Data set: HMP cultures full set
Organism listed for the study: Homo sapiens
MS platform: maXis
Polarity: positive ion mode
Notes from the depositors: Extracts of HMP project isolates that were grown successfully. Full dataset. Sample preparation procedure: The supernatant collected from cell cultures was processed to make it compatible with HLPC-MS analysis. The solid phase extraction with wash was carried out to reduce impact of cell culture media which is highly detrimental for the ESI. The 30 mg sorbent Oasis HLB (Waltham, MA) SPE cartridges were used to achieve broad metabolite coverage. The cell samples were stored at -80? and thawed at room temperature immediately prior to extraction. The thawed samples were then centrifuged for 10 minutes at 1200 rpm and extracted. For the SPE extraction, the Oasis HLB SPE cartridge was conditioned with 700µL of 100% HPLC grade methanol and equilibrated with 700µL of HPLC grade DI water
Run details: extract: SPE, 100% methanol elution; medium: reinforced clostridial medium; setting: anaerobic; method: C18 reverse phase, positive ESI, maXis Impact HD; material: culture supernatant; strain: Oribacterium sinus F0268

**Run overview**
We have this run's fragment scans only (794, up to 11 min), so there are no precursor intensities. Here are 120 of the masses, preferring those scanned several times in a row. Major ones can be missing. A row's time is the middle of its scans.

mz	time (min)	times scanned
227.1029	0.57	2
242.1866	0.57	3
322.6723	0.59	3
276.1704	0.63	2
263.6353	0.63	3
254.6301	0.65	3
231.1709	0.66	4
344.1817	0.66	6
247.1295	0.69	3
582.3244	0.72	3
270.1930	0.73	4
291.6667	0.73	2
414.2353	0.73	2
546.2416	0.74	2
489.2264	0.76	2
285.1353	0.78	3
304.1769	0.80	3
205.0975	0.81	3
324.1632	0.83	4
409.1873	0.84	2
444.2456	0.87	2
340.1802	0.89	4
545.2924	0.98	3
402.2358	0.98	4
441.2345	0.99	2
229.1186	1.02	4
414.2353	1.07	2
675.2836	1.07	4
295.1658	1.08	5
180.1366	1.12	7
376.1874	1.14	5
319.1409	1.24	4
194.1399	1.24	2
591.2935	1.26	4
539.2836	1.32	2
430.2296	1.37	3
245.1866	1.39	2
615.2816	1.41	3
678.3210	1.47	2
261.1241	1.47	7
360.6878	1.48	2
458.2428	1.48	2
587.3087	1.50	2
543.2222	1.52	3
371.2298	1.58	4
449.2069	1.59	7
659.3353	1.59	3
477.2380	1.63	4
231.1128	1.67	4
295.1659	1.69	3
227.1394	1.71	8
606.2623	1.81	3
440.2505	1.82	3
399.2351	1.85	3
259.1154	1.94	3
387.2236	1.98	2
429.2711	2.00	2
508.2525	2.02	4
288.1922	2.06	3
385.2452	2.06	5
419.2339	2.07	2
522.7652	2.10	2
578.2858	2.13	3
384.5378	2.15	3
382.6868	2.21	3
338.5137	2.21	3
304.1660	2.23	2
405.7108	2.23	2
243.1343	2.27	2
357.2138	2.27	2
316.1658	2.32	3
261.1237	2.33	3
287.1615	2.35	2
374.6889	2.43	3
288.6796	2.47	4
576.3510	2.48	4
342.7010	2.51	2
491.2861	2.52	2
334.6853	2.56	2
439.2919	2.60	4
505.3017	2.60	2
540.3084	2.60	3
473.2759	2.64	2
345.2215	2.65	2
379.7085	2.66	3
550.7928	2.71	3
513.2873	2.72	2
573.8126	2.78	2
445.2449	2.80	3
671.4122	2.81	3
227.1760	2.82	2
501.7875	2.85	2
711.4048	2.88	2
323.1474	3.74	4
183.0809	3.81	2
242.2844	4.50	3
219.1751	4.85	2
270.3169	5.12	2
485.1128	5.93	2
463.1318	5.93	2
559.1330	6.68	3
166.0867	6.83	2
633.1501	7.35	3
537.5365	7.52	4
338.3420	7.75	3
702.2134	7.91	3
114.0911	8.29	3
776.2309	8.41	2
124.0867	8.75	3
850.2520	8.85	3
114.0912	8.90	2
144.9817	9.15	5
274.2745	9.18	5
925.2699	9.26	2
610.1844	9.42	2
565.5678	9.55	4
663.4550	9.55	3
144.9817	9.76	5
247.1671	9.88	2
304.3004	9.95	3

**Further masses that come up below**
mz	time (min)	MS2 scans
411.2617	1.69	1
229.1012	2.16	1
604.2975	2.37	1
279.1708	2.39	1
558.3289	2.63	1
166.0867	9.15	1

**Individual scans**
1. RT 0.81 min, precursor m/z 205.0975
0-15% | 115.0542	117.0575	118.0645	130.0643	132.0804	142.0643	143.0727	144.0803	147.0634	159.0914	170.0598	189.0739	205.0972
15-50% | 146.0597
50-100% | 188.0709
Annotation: Level 2: Tryptophan | C11H12N2O2 | [M+H]+ | NC(Cc1c[nH]c2ccccc12)C(=O)O Could also be O=C(O)CNCc1c[nH]c2ccccc12.
Fragment ions:
205.0972 C11H13N2O2+ (precursor)
188.0709 C11H10NO2+ (NH3 lost)
170.0598 C11H8NO+ (H2O + NH3 lost)
159.0914 C10H11N2+ (CH2O2 lost)
146.0597 C9H8NO+ (C2H5NO lost)
144.0803 C10H10N+ (CH3NO2 lost)
142.0643 C10H8N+ (CH5NO2 lost)
132.0804 C9H10N+ (C2H3NO2 lost)
130.0643 C9H8N+ (C2H5NO2 lost)
118.0645 C8H8N+ (C3H5NO2 lost)
115.0542 C9H7+ (C2H6N2O2 lost)

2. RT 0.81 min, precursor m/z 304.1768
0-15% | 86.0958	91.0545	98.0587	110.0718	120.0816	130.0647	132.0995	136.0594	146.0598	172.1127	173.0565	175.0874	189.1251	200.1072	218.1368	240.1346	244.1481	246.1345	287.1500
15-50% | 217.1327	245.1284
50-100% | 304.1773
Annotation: Likely N=C(N)NCCCC1NC(=O)C(Cc2ccccc2)NC1=O or a close isomer (C15H21N5O2, [M+H]+).
Fragment ions:
304.1773 C15H22N5O2+ (precursor)
287.1500 C15H19N4O2+ (NH3 lost)
245.1284 C14H17N2O2+ (CH5N3 lost)
240.1346 C14H16N4+•
217.1327 C13H17N2O+ (C2H5N3O lost)
200.1072 C13H14NO+
175.0874 C10H11N2O+
172.1127 C12H14N+
146.0598 C9H8NO+
130.0647 C9H8N+
120.0816 C8H10N+
110.0718 C5H8N3+
91.0545 C7H7+
86.0958 C5H12N+

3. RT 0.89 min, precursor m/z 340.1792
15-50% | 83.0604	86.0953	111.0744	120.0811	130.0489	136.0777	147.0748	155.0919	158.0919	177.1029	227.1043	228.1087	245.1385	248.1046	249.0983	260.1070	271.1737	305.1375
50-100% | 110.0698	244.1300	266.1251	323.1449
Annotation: Tentatively Alogliptin, Cn1c(=O)cc(N2CCCC(N)C2)n(Cc2ccccc2C#N)c1=O or a related isomer (C18H21N5O2, [M+H]+). A better scan would help confirm this.
Ranked candidates for C18H21N5O2 [M+H]+:
Alogliptin, Cn1c(=O)cc(N2CCCC(N)C2)n(Cc2ccccc2C#N)c1=O 0.38
other 0.62
Fragment ions:
305.1375 C18H17N4O+ (H2O + NH3 lost)
249.0983 C14H11N5+•
245.1385 C13H17N4O+ (C5H5NO lost)
244.1300 C13H16N4O+•
177.1029 C10H13N2O+
158.0919 C6H12N3O2+
155.0919 C6H11N4O+
120.0811 C8H10N+
110.0698 C5H8N3+
86.0953 C5H12N+
83.0604 C4H7N2+

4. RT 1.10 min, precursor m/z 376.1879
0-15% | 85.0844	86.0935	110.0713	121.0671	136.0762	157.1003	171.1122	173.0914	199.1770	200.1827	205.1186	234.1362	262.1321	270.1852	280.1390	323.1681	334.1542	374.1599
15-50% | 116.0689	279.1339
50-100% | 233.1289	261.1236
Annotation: Likely Pro-Tyr-Pro, O=C(NC(Cc1ccc(O)cc1)C(=O)N1CCCC1C(=O)O)C1CCCN1 or a close isomer (C19H25N3O5, [M+H]+).
Fragment ions:
279.1339 C14H19N2O4+ (C5H7NO lost)
270.1852 C18H24NO+
262.1321 C17H16N3+
261.1236 C14H17N2O3+
234.1362 C13H18N2O2+•
233.1289 C13H17N2O2+
205.1186 C8H17N2O4+
173.0914 C7H13N2O3+
171.1122 C8H15N2O2+
136.0762 C8H10NO+
110.0713 C5H8N3+

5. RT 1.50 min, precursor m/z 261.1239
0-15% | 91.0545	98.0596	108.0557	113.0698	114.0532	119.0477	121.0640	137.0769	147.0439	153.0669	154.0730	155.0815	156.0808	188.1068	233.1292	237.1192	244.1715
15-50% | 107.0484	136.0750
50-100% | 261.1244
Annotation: Tentative: cyclo(tyrosyl-prolyl) (C14H16N2O3, [M+H]+), c1(O)ccc(CC2N=C(O)C3CCCN3C2=O)cc1, or a close isomer.
Fragment ions:
261.1244 C14H17N2O3+ (precursor)
233.1292 C13H17N2O2+ (CO lost)
188.1068 C12H14NO+ (C2H3NO2 lost)
155.0815 C7H11N2O2+
154.0730 C7H10N2O2+•
147.0439 C9H7O2+
136.0750 C8H10NO+
119.0477 C8H7O+
113.0698 C5H9N2O+
107.0484 C7H7O+
98.0596 C5H8NO+
91.0545 C7H7+

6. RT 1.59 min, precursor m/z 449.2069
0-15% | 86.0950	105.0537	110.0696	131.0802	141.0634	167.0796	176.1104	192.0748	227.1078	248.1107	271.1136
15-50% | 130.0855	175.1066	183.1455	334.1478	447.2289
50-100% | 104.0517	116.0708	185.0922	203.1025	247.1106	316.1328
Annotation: Likely CSCCC(NC(=O)C(NC(=O)C(N)C(C)O)C(C)O)C(=O)N1CCCC1C(=O)O or a close isomer (C18H32N4O7S, [M+H]+). Class: Carboxylic acids and derivatives.
Fragment ions:
334.1478 C12H22N4O7+•
316.1328 C13H22N3O4S+
247.1106 C10H19N2O3S+
203.1025 C8H15N2O4+
192.0748 C9H10N3O2+
185.0922 C8H13N2O3+
175.1066 C7H15N2O3+
131.0802 C5H11N2O2+
130.0855 C6H12NO2+
116.0708 C5H10NO2+
104.0517 C4H10NS+
86.0950 C5H12N+

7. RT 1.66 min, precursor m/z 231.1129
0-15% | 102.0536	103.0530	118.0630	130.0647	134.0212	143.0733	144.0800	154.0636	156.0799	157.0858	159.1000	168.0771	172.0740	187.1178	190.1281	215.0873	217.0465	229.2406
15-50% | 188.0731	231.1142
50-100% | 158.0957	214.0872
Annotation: Tentative: Tetrahydroharman-3-carboxylic acid (C13H14N2O2, [M+H]+), CC1NC(C(=O)O)Cc2c1[nH]c1ccccc21, or a close isomer. Belongs to Alkaloids and derivatives > Harmala alkaloids.
Fragment ions:
231.1142 C13H15N2O2+ (precursor)
214.0872 C13H12NO2+ (NH3 lost)
172.0740 C11H10NO+ (C2H5NO lost)
158.0957 C11H12N+ (C2H3NO2 lost)
154.0636 C11H8N+ (C2H7NO2 lost)
144.0800 C10H10N+ (C3H5NO2 lost)
130.0647 C9H8N+
102.0536 C4H8NO2+

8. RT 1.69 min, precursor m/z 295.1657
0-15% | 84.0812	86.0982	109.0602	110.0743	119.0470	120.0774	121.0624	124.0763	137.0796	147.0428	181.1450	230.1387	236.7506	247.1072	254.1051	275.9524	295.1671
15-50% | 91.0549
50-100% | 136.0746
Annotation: Level 3: C15H22N2O4 | [M+H]+ | H-Tyr-Leu-OH or isomer | c1cc(CC(N)C(=O)NC(CC(C)C)C(=O)O)ccc1O The isomer H-Tyr-Ile-OH (CCC(C)C(NC(=O)C(N)Cc1ccc(O)cc1)C(=O)O) fits about as well.
Fragment ions:
295.1671 C15H23N2O4+ (precursor)
147.0428 C9H7O2+
136.0746 C8H10NO+
91.0549 C7H7+

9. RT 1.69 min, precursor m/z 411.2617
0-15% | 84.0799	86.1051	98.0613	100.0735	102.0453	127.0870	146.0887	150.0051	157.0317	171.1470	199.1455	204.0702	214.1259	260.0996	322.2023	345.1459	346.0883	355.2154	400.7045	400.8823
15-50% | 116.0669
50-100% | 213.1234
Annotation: Tentatively CC(C)C(N)C(=O)NC(C(=O)N1CCCC1C(=O)N1CCCC1C(=O)O)C(C)C or a related isomer (C20H34N4O5, [M+H]+). A better scan would help confirm this.
Fragment ions:
213.1234 C10H17N2O3+
127.0870 C6H11N2O+

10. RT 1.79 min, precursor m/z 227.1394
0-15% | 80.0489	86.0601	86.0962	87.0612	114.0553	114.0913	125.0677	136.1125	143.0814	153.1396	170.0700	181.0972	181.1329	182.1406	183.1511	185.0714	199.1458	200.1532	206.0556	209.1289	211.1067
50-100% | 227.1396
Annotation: C11H19N2O3+; most likely C11H18N2O3 as [M+H]+. No structure assigned. Class: Carboxylic acids and derivatives.
Ranked candidates for C11H18N2O3 [M+H]+:
cyclo(L-Leu-L-4-Hyp), CC(C)CC1NC(=O)C2CC(O)CN2C1=O 0.16
CCC(C)C1NC(=O)C2CC(O)CN2C1=O 0.13
CC(C)CC1NC(=O)C2C(O)CCN2C1=O 0.10
CCC(C)C1NC(=O)C2C(O)CCN2C1=O 0.09
CCC(C)C1NC(=O)C2CCC(O)N2C1=O 0.05
other 0.47
Fragment ions:
227.1396 C11H19N2O3+ (precursor)
211.1067 C10H15N2O3+ (CH4 lost)
209.1289 C11H17N2O2+ (H2O lost)
181.1329 C10H17N2O+ (CH2O2 lost)
181.0972 C9H13N2O2+ (C2H6O lost)
143.0814 C6H11N2O2+ (C5H8O lost)
136.1125 C9H14N+ (C2H5NO3 lost)
114.0913 C6H12NO+
114.0553 C5H8NO2+
86.0962 C5H12N+
86.0601 C4H8NO+
80.0489 C5H6N+

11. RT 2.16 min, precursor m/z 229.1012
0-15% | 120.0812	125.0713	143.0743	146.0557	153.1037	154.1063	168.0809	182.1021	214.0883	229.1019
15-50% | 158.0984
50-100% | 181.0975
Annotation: Tentatively cyclo(methionylpropyl), CSCCC1NC(=O)C2CCCN2C1=O or a related isomer (C10H16N2O2S, [M+H]+). Class: Carboxylic acids and derivatives.
Fragment ions:
229.1019 C10H17N2O2S+ (precursor)
181.0975 C9H13N2O2+ (CH4S lost)
158.0984 C8H16NS+ (C2HNO2 lost)
125.0713 C6H9N2O+

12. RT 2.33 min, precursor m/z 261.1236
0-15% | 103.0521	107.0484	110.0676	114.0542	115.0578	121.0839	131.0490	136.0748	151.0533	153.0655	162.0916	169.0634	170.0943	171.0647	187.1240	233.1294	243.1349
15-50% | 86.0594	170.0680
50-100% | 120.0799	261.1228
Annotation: C14H16N2O3, [M+H]+: cyclo(Phe-4-Hyp) or an isomer (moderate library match). O=C1NC(Cc2ccccc2)C(=O)N2CC(O)CC12.
Fragment ions:
261.1228 C14H17N2O3+ (precursor)
233.1294 C13H17N2O2+ (CO lost)
170.0680 C7H10N2O3+•
131.0490 C9H7O+
120.0799 C8H10N+
114.0542 C5H8NO2+

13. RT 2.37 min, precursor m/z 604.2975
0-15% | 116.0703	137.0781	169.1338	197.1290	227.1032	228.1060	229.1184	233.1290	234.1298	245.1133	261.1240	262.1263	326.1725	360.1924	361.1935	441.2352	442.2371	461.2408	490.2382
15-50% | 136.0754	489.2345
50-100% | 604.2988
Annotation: Likely beta-casochemotide-1, CC(C)C(NC(=O)C1CCCN1C(=O)C(N)Cc1ccc(O)cc1)C(=O)NC(CCC(=O)O)C(=O)N1CCCC1C(=O)O or a close isomer (C29H41N5O9, [M+H]+). Class: Polypeptides.
Fragment ions:
604.2988 C29H42N5O9+ (precursor)
489.2345 C24H33N4O7+
261.1240 C14H17N2O3+
245.1133 C10H17N2O5+
233.1290 C13H17N2O2+
229.1184 C10H17N2O4+
227.1032 C10H15N2O4+
197.1290 C10H17N2O2+
169.1338 C9H17N2O+
136.0754 C8H10NO+
116.0703 C5H10NO2+

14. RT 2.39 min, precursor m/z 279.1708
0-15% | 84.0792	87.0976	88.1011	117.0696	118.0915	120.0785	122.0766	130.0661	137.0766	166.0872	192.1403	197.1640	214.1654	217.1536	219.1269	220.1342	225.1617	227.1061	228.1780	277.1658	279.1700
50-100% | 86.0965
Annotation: Tentatively H-Ile-Phe, CCC(C)C(N)C(=O)NC(Cc1ccccc1)C(=O)O or a related isomer (C15H22N2O3, [M+H]+). A better scan would help confirm this.
Ranked candidates for C15H22N2O3 [M+H]+:
H-Ile-Phe, CCC(C)C(N)C(=O)NC(Cc1ccccc1)C(=O)O 0.38
H-Leu-Phe-OH, CC(C)CC(N)C(=O)NC(Cc1ccccc1)C(=O)O 0.08
other 0.54
Fragment ions:
197.1640 C11H21N2O+ (C4H2O2 lost)
86.0965 C5H12N+

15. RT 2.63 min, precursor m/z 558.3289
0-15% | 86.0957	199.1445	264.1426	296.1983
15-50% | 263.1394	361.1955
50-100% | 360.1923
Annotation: Likely CC(C)C(N)C(=O)NC(C(=O)N1CCCC1C(=O)N1CCCC1C(=O)NC(Cc1ccccc1)C(=O)O)C(C)C or a close isomer (C29H43N5O6, [M+H]+). Class: Polypeptides.
Fragment ions:
360.1923 C19H26N3O4+
263.1394 C14H19N2O3+

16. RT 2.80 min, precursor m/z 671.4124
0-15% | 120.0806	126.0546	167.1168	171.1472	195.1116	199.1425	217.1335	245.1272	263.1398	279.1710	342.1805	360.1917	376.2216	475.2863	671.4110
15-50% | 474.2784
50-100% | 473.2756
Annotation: Tentatively CC(C)CC(NC(=O)C(Cc1ccccc1)NC(=O)C1CCCN1C(=O)C1CCCN1C(=O)C(NC(=O)C(N)C(C)C)C(C)C)C(=O)O or a related isomer (C35H54N6O7, [M+H]+). Class: Polypeptides.
Fragment ions:
671.4110 C35H55N6O7+ (precursor)
473.2756 C25H37N4O5+
376.2216 C20H30N3O4+
279.1710 C15H23N2O3+
245.1272 C14H17N2O2+
217.1335 C13H17N2O+
126.0546 C6H8NO2+
120.0806 C8H10N+

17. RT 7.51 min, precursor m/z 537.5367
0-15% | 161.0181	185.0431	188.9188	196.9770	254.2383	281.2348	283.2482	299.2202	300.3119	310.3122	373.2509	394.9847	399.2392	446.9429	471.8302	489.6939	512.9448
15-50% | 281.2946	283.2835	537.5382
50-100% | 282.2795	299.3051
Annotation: Tentatively N-[2-(hexadecanoylamino)ethyl]hexadecanamide, CCCCCCCCCCCCCCCC(=O)NCCNC(=O)CCCCCCCCCCCCCCC or a related isomer (C34H68N2O2, [M+H]+). Class: Fatty Acyls.
Fragment ions:
537.5382 C34H69N2O2+ (precursor)
299.3051 C18H39N2O+
282.2795 C18H36NO+
281.2946 C18H37N2+

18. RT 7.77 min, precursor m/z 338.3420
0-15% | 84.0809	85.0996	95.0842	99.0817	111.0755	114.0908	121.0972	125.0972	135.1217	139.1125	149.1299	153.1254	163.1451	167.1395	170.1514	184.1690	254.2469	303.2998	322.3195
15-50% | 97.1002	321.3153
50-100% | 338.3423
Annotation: Probably FA 22:1 amide, C22H43NO, as [M+H]+.

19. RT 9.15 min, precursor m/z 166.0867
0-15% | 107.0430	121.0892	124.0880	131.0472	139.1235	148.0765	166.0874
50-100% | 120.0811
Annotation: Likely Phenylalanine, NC(Cc1ccccc1)C(=O)O (C9H11NO2, [M+H]+). Class: Carboxylic acids and derivatives.
Ranked candidates for C9H11NO2 [M+H]+:
Phenylalanine, NC(Cc1ccccc1)C(=O)O 0.71
other 0.29
Fragment ions:
166.0874 C9H12NO2+ (precursor)
120.0811 C8H10N+ phenylalanine immonium

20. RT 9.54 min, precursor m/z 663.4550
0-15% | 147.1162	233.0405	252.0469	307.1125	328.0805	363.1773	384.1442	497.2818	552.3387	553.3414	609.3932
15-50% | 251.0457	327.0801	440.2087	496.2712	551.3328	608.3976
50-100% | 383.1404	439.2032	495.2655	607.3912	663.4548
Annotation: Neutral formula C42H63O4P ([M+H]+); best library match Tris(2,4-di-tert-butylphenyl)phosphate, SMILES c1(C(C)(C)C)cc(C(C)(C)C)ccc1OP(=O)(Oc1ccc(C(C)(C)C)cc1C(C)(C)C)Oc1ccc(C(C)(C)C)cc1C(C)(C)C. (Organic acids and derivatives > Organic phosphoric acids and derivatives).
Fragment ions:
663.4548 C42H64O4P+ (precursor)
608.3976 C38H57O4P+•
607.3912 C38H56O4P+ (C4H8 lost)
495.2655 C30H40O4P+
439.2032 C26H32O4P+
383.1404 C22H24O4P+

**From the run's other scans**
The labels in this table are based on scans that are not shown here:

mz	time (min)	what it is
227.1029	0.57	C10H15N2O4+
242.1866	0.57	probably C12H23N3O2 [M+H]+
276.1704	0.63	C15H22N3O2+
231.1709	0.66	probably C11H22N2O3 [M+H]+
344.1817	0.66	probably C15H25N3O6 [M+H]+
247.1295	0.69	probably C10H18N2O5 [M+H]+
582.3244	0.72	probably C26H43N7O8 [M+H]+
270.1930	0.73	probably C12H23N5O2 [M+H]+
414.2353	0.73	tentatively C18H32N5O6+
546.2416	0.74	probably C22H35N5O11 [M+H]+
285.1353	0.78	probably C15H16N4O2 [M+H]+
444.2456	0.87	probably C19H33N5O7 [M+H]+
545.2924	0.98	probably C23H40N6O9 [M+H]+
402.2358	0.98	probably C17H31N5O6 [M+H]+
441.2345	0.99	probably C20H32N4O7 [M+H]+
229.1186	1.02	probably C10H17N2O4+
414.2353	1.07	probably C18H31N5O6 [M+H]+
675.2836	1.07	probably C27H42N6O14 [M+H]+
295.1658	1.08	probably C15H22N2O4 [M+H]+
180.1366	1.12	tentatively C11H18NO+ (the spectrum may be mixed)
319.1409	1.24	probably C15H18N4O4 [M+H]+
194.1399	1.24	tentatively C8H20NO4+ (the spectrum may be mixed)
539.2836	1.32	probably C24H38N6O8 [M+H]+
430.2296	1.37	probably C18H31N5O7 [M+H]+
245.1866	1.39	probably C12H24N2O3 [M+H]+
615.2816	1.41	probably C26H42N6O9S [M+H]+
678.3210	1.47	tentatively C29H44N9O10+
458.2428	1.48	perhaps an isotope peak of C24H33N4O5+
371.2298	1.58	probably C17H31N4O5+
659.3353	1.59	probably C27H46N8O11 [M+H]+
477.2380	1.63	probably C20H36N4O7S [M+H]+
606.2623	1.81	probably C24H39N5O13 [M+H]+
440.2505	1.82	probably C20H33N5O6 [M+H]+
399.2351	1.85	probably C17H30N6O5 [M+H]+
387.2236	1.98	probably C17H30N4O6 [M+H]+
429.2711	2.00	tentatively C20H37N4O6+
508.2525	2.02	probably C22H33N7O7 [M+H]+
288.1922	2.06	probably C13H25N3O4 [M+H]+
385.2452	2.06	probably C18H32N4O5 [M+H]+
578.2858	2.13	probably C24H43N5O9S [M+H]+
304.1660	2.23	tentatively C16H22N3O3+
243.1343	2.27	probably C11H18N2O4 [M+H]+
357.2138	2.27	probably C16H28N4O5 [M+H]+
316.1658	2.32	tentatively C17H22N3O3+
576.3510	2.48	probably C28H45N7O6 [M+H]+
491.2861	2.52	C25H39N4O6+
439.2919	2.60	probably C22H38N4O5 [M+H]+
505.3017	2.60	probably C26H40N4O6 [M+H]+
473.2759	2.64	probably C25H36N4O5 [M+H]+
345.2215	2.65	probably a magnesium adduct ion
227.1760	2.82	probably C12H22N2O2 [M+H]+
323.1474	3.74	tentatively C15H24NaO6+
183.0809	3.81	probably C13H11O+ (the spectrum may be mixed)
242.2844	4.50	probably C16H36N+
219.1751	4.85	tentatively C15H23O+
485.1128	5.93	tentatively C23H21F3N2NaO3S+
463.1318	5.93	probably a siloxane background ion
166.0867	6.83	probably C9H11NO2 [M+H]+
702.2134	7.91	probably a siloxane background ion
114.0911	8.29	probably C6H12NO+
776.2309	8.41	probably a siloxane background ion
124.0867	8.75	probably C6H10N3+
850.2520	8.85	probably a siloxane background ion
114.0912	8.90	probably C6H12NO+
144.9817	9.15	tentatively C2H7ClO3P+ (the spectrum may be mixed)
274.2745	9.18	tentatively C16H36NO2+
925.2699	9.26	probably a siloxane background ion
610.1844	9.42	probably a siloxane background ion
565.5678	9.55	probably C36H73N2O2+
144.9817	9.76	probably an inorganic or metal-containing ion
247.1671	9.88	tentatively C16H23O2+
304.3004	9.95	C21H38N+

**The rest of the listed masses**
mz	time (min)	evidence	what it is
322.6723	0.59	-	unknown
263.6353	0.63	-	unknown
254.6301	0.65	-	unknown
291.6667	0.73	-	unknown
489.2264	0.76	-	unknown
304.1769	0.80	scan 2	likely N=C(N)NCCCC1NC(=O)C(Cc2ccccc2)NC1=O or an isomer, C15H21N5O2 [M+H]+
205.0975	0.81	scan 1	putatively Tryptophan or an isomer, C11H12N2O2 [M+H]+
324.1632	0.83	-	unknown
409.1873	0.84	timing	probably [2M+H]+ of the molecule that gives 205.0975 (putatively Tryptophan or an isomer)
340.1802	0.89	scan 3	tentatively Alogliptin or an isomer, C18H21N5O2 [M+H]+
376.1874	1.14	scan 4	likely Pro-Tyr-Pro or an isomer, C19H25N3O5 [M+H]+
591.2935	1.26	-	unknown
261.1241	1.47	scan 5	tentatively cyclo(tyrosyl-prolyl) or an isomer, C14H16N2O3 [M+H]+
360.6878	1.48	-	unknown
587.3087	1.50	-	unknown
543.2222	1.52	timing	probably [2M+Na]+ of the molecule that gives 261.1241 (tentatively cyclo(tyrosyl-prolyl) or an isomer)
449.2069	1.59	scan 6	likely CSCCC(NC(=O)C(NC(=O)C(N)C(C)O)C(C)O)C(=O)N1CCCC1C(=O)O or an isomer, C18H32N4O7S [M+H]+
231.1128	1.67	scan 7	tentatively Tetrahydroharman-3-carboxylic acid or an isomer, C13H14N2O2 [M+H]+
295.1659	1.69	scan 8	tentatively H-Tyr-Leu-OH or an isomer, C15H22N2O4 [M+H]+
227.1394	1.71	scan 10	probably C11H18N2O3 [M+H]+
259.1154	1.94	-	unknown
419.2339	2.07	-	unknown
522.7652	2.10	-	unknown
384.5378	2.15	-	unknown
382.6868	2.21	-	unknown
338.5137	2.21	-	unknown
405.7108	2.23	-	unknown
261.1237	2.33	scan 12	tentatively cyclo(Phe-4-Hyp) or an isomer, C14H16N2O3 [M+H]+
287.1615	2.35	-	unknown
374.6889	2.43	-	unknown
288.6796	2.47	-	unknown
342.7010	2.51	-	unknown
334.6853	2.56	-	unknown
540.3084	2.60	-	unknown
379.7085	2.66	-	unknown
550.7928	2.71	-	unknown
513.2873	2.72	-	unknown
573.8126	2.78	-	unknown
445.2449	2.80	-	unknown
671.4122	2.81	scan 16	tentatively CC(C)CC(NC(=O)C(Cc1ccccc1)NC(=O)C1CCCN1C(=O)C1CCCN1C(=O)C(NC(=O)C(N)C(C)C)C(C)C)C(=O)O or an isomer, C35H54N6O7 [M+H]+
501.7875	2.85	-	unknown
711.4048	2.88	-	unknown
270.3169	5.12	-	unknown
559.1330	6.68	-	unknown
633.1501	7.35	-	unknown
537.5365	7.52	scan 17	tentatively N-[2-(hexadecanoylamino)ethyl]hexadecanamide or an isomer, C34H68N2O2 [M+H]+, usually a lab contaminant
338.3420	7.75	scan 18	likely FA 22:1 amide, C22H43NO [M+H]+, usually a lab contaminant
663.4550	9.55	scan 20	putatively Tris(2,4-di-tert-butylphenyl)phosphate, C42H63O4P [M+H]+, usually a lab contaminant
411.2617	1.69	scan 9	tentatively CC(C)C(N)C(=O)NC(C(=O)N1CCCC1C(=O)N1CCCC1C(=O)O)C(C)C or an isomer, C20H34N4O5 [M+H]+
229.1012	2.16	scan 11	tentatively cyclo(methionylpropyl) or an isomer, C10H16N2O2S [M+H]+
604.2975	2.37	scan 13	likely beta-casochemotide-1 or an isomer, C29H41N5O9 [M+H]+
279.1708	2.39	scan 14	tentatively H-Ile-Phe or an isomer, C15H22N2O3 [M+H]+
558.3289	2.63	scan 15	likely CC(C)C(N)C(=O)NC(C(=O)N1CCCC1C(=O)N1CCCC1C(=O)NC(Cc1ccccc1)C(=O)O)C(C)C or an isomer, C29H43N5O6 [M+H]+
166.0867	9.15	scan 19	likely Phenylalanine, C9H11NO2 [M+H]+

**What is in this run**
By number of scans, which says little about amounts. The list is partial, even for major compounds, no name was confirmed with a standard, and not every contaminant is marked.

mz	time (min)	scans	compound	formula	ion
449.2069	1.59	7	likely CSCCC(NC(=O)C(NC(=O)C(N)C(C)O)C(C)O)C(=O)N1CCCC1C(=O)O or an isomer	C18H32N4O7S	[M+H]+
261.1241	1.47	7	tentatively cyclo(tyrosyl-prolyl) or an isomer	C14H16N2O3	[M+H]+
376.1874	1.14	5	likely Pro-Tyr-Pro or an isomer	C19H25N3O5	[M+H]+
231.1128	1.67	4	tentatively Tetrahydroharman-3-carboxylic acid or an isomer	C13H14N2O2	[M+H]+
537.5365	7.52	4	tentatively N-[2-(hexadecanoylamino)ethyl]hexadecanamide or an isomer, usually a lab contaminant	C34H68N2O2	[M+H]+
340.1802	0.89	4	tentatively Alogliptin or an isomer	C18H21N5O2	[M+H]+
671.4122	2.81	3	tentatively CC(C)CC(NC(=O)C(Cc1ccccc1)NC(=O)C1CCCN1C(=O)C1CCCN1C(=O)C(NC(=O)C(N)C(C)C)C(C)C)C(=O)O or an isomer	C35H54N6O7	[M+H]+
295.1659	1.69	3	tentatively H-Tyr-Leu-OH or an isomer	C15H22N2O4	[M+H]+
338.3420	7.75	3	likely FA 22:1 amide, usually a lab contaminant	C22H43NO	[M+H]+
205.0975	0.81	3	putatively Tryptophan or an isomer	C11H12N2O2	[M+H]+
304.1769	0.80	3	likely N=C(N)NCCCC1NC(=O)C(Cc2ccccc2)NC1=O or an isomer	C15H21N5O2	[M+H]+
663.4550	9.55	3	putatively Tris(2,4-di-tert-butylphenyl)phosphate, usually a lab contaminant	C42H63O4P	[M+H]+
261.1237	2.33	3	tentatively cyclo(Phe-4-Hyp) or an isomer	C14H16N2O3	[M+H]+
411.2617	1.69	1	tentatively CC(C)C(N)C(=O)NC(C(=O)N1CCCC1C(=O)N1CCCC1C(=O)O)C(C)C or an isomer	C20H34N4O5	[M+H]+
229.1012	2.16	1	tentatively cyclo(methionylpropyl) or an isomer	C10H16N2O2S	[M+H]+
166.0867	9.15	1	likely Phenylalanine	C9H11NO2	[M+H]+
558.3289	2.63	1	likely CC(C)C(N)C(=O)NC(C(=O)N1CCCC1C(=O)N1CCCC1C(=O)NC(Cc1ccccc1)C(=O)O)C(C)C or an isomer	C29H43N5O6	[M+H]+
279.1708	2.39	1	tentatively H-Ile-Phe or an isomer	C15H22N2O3	[M+H]+
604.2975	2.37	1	likely beta-casochemotide-1 or an isomer	C29H41N5O9	[M+H]+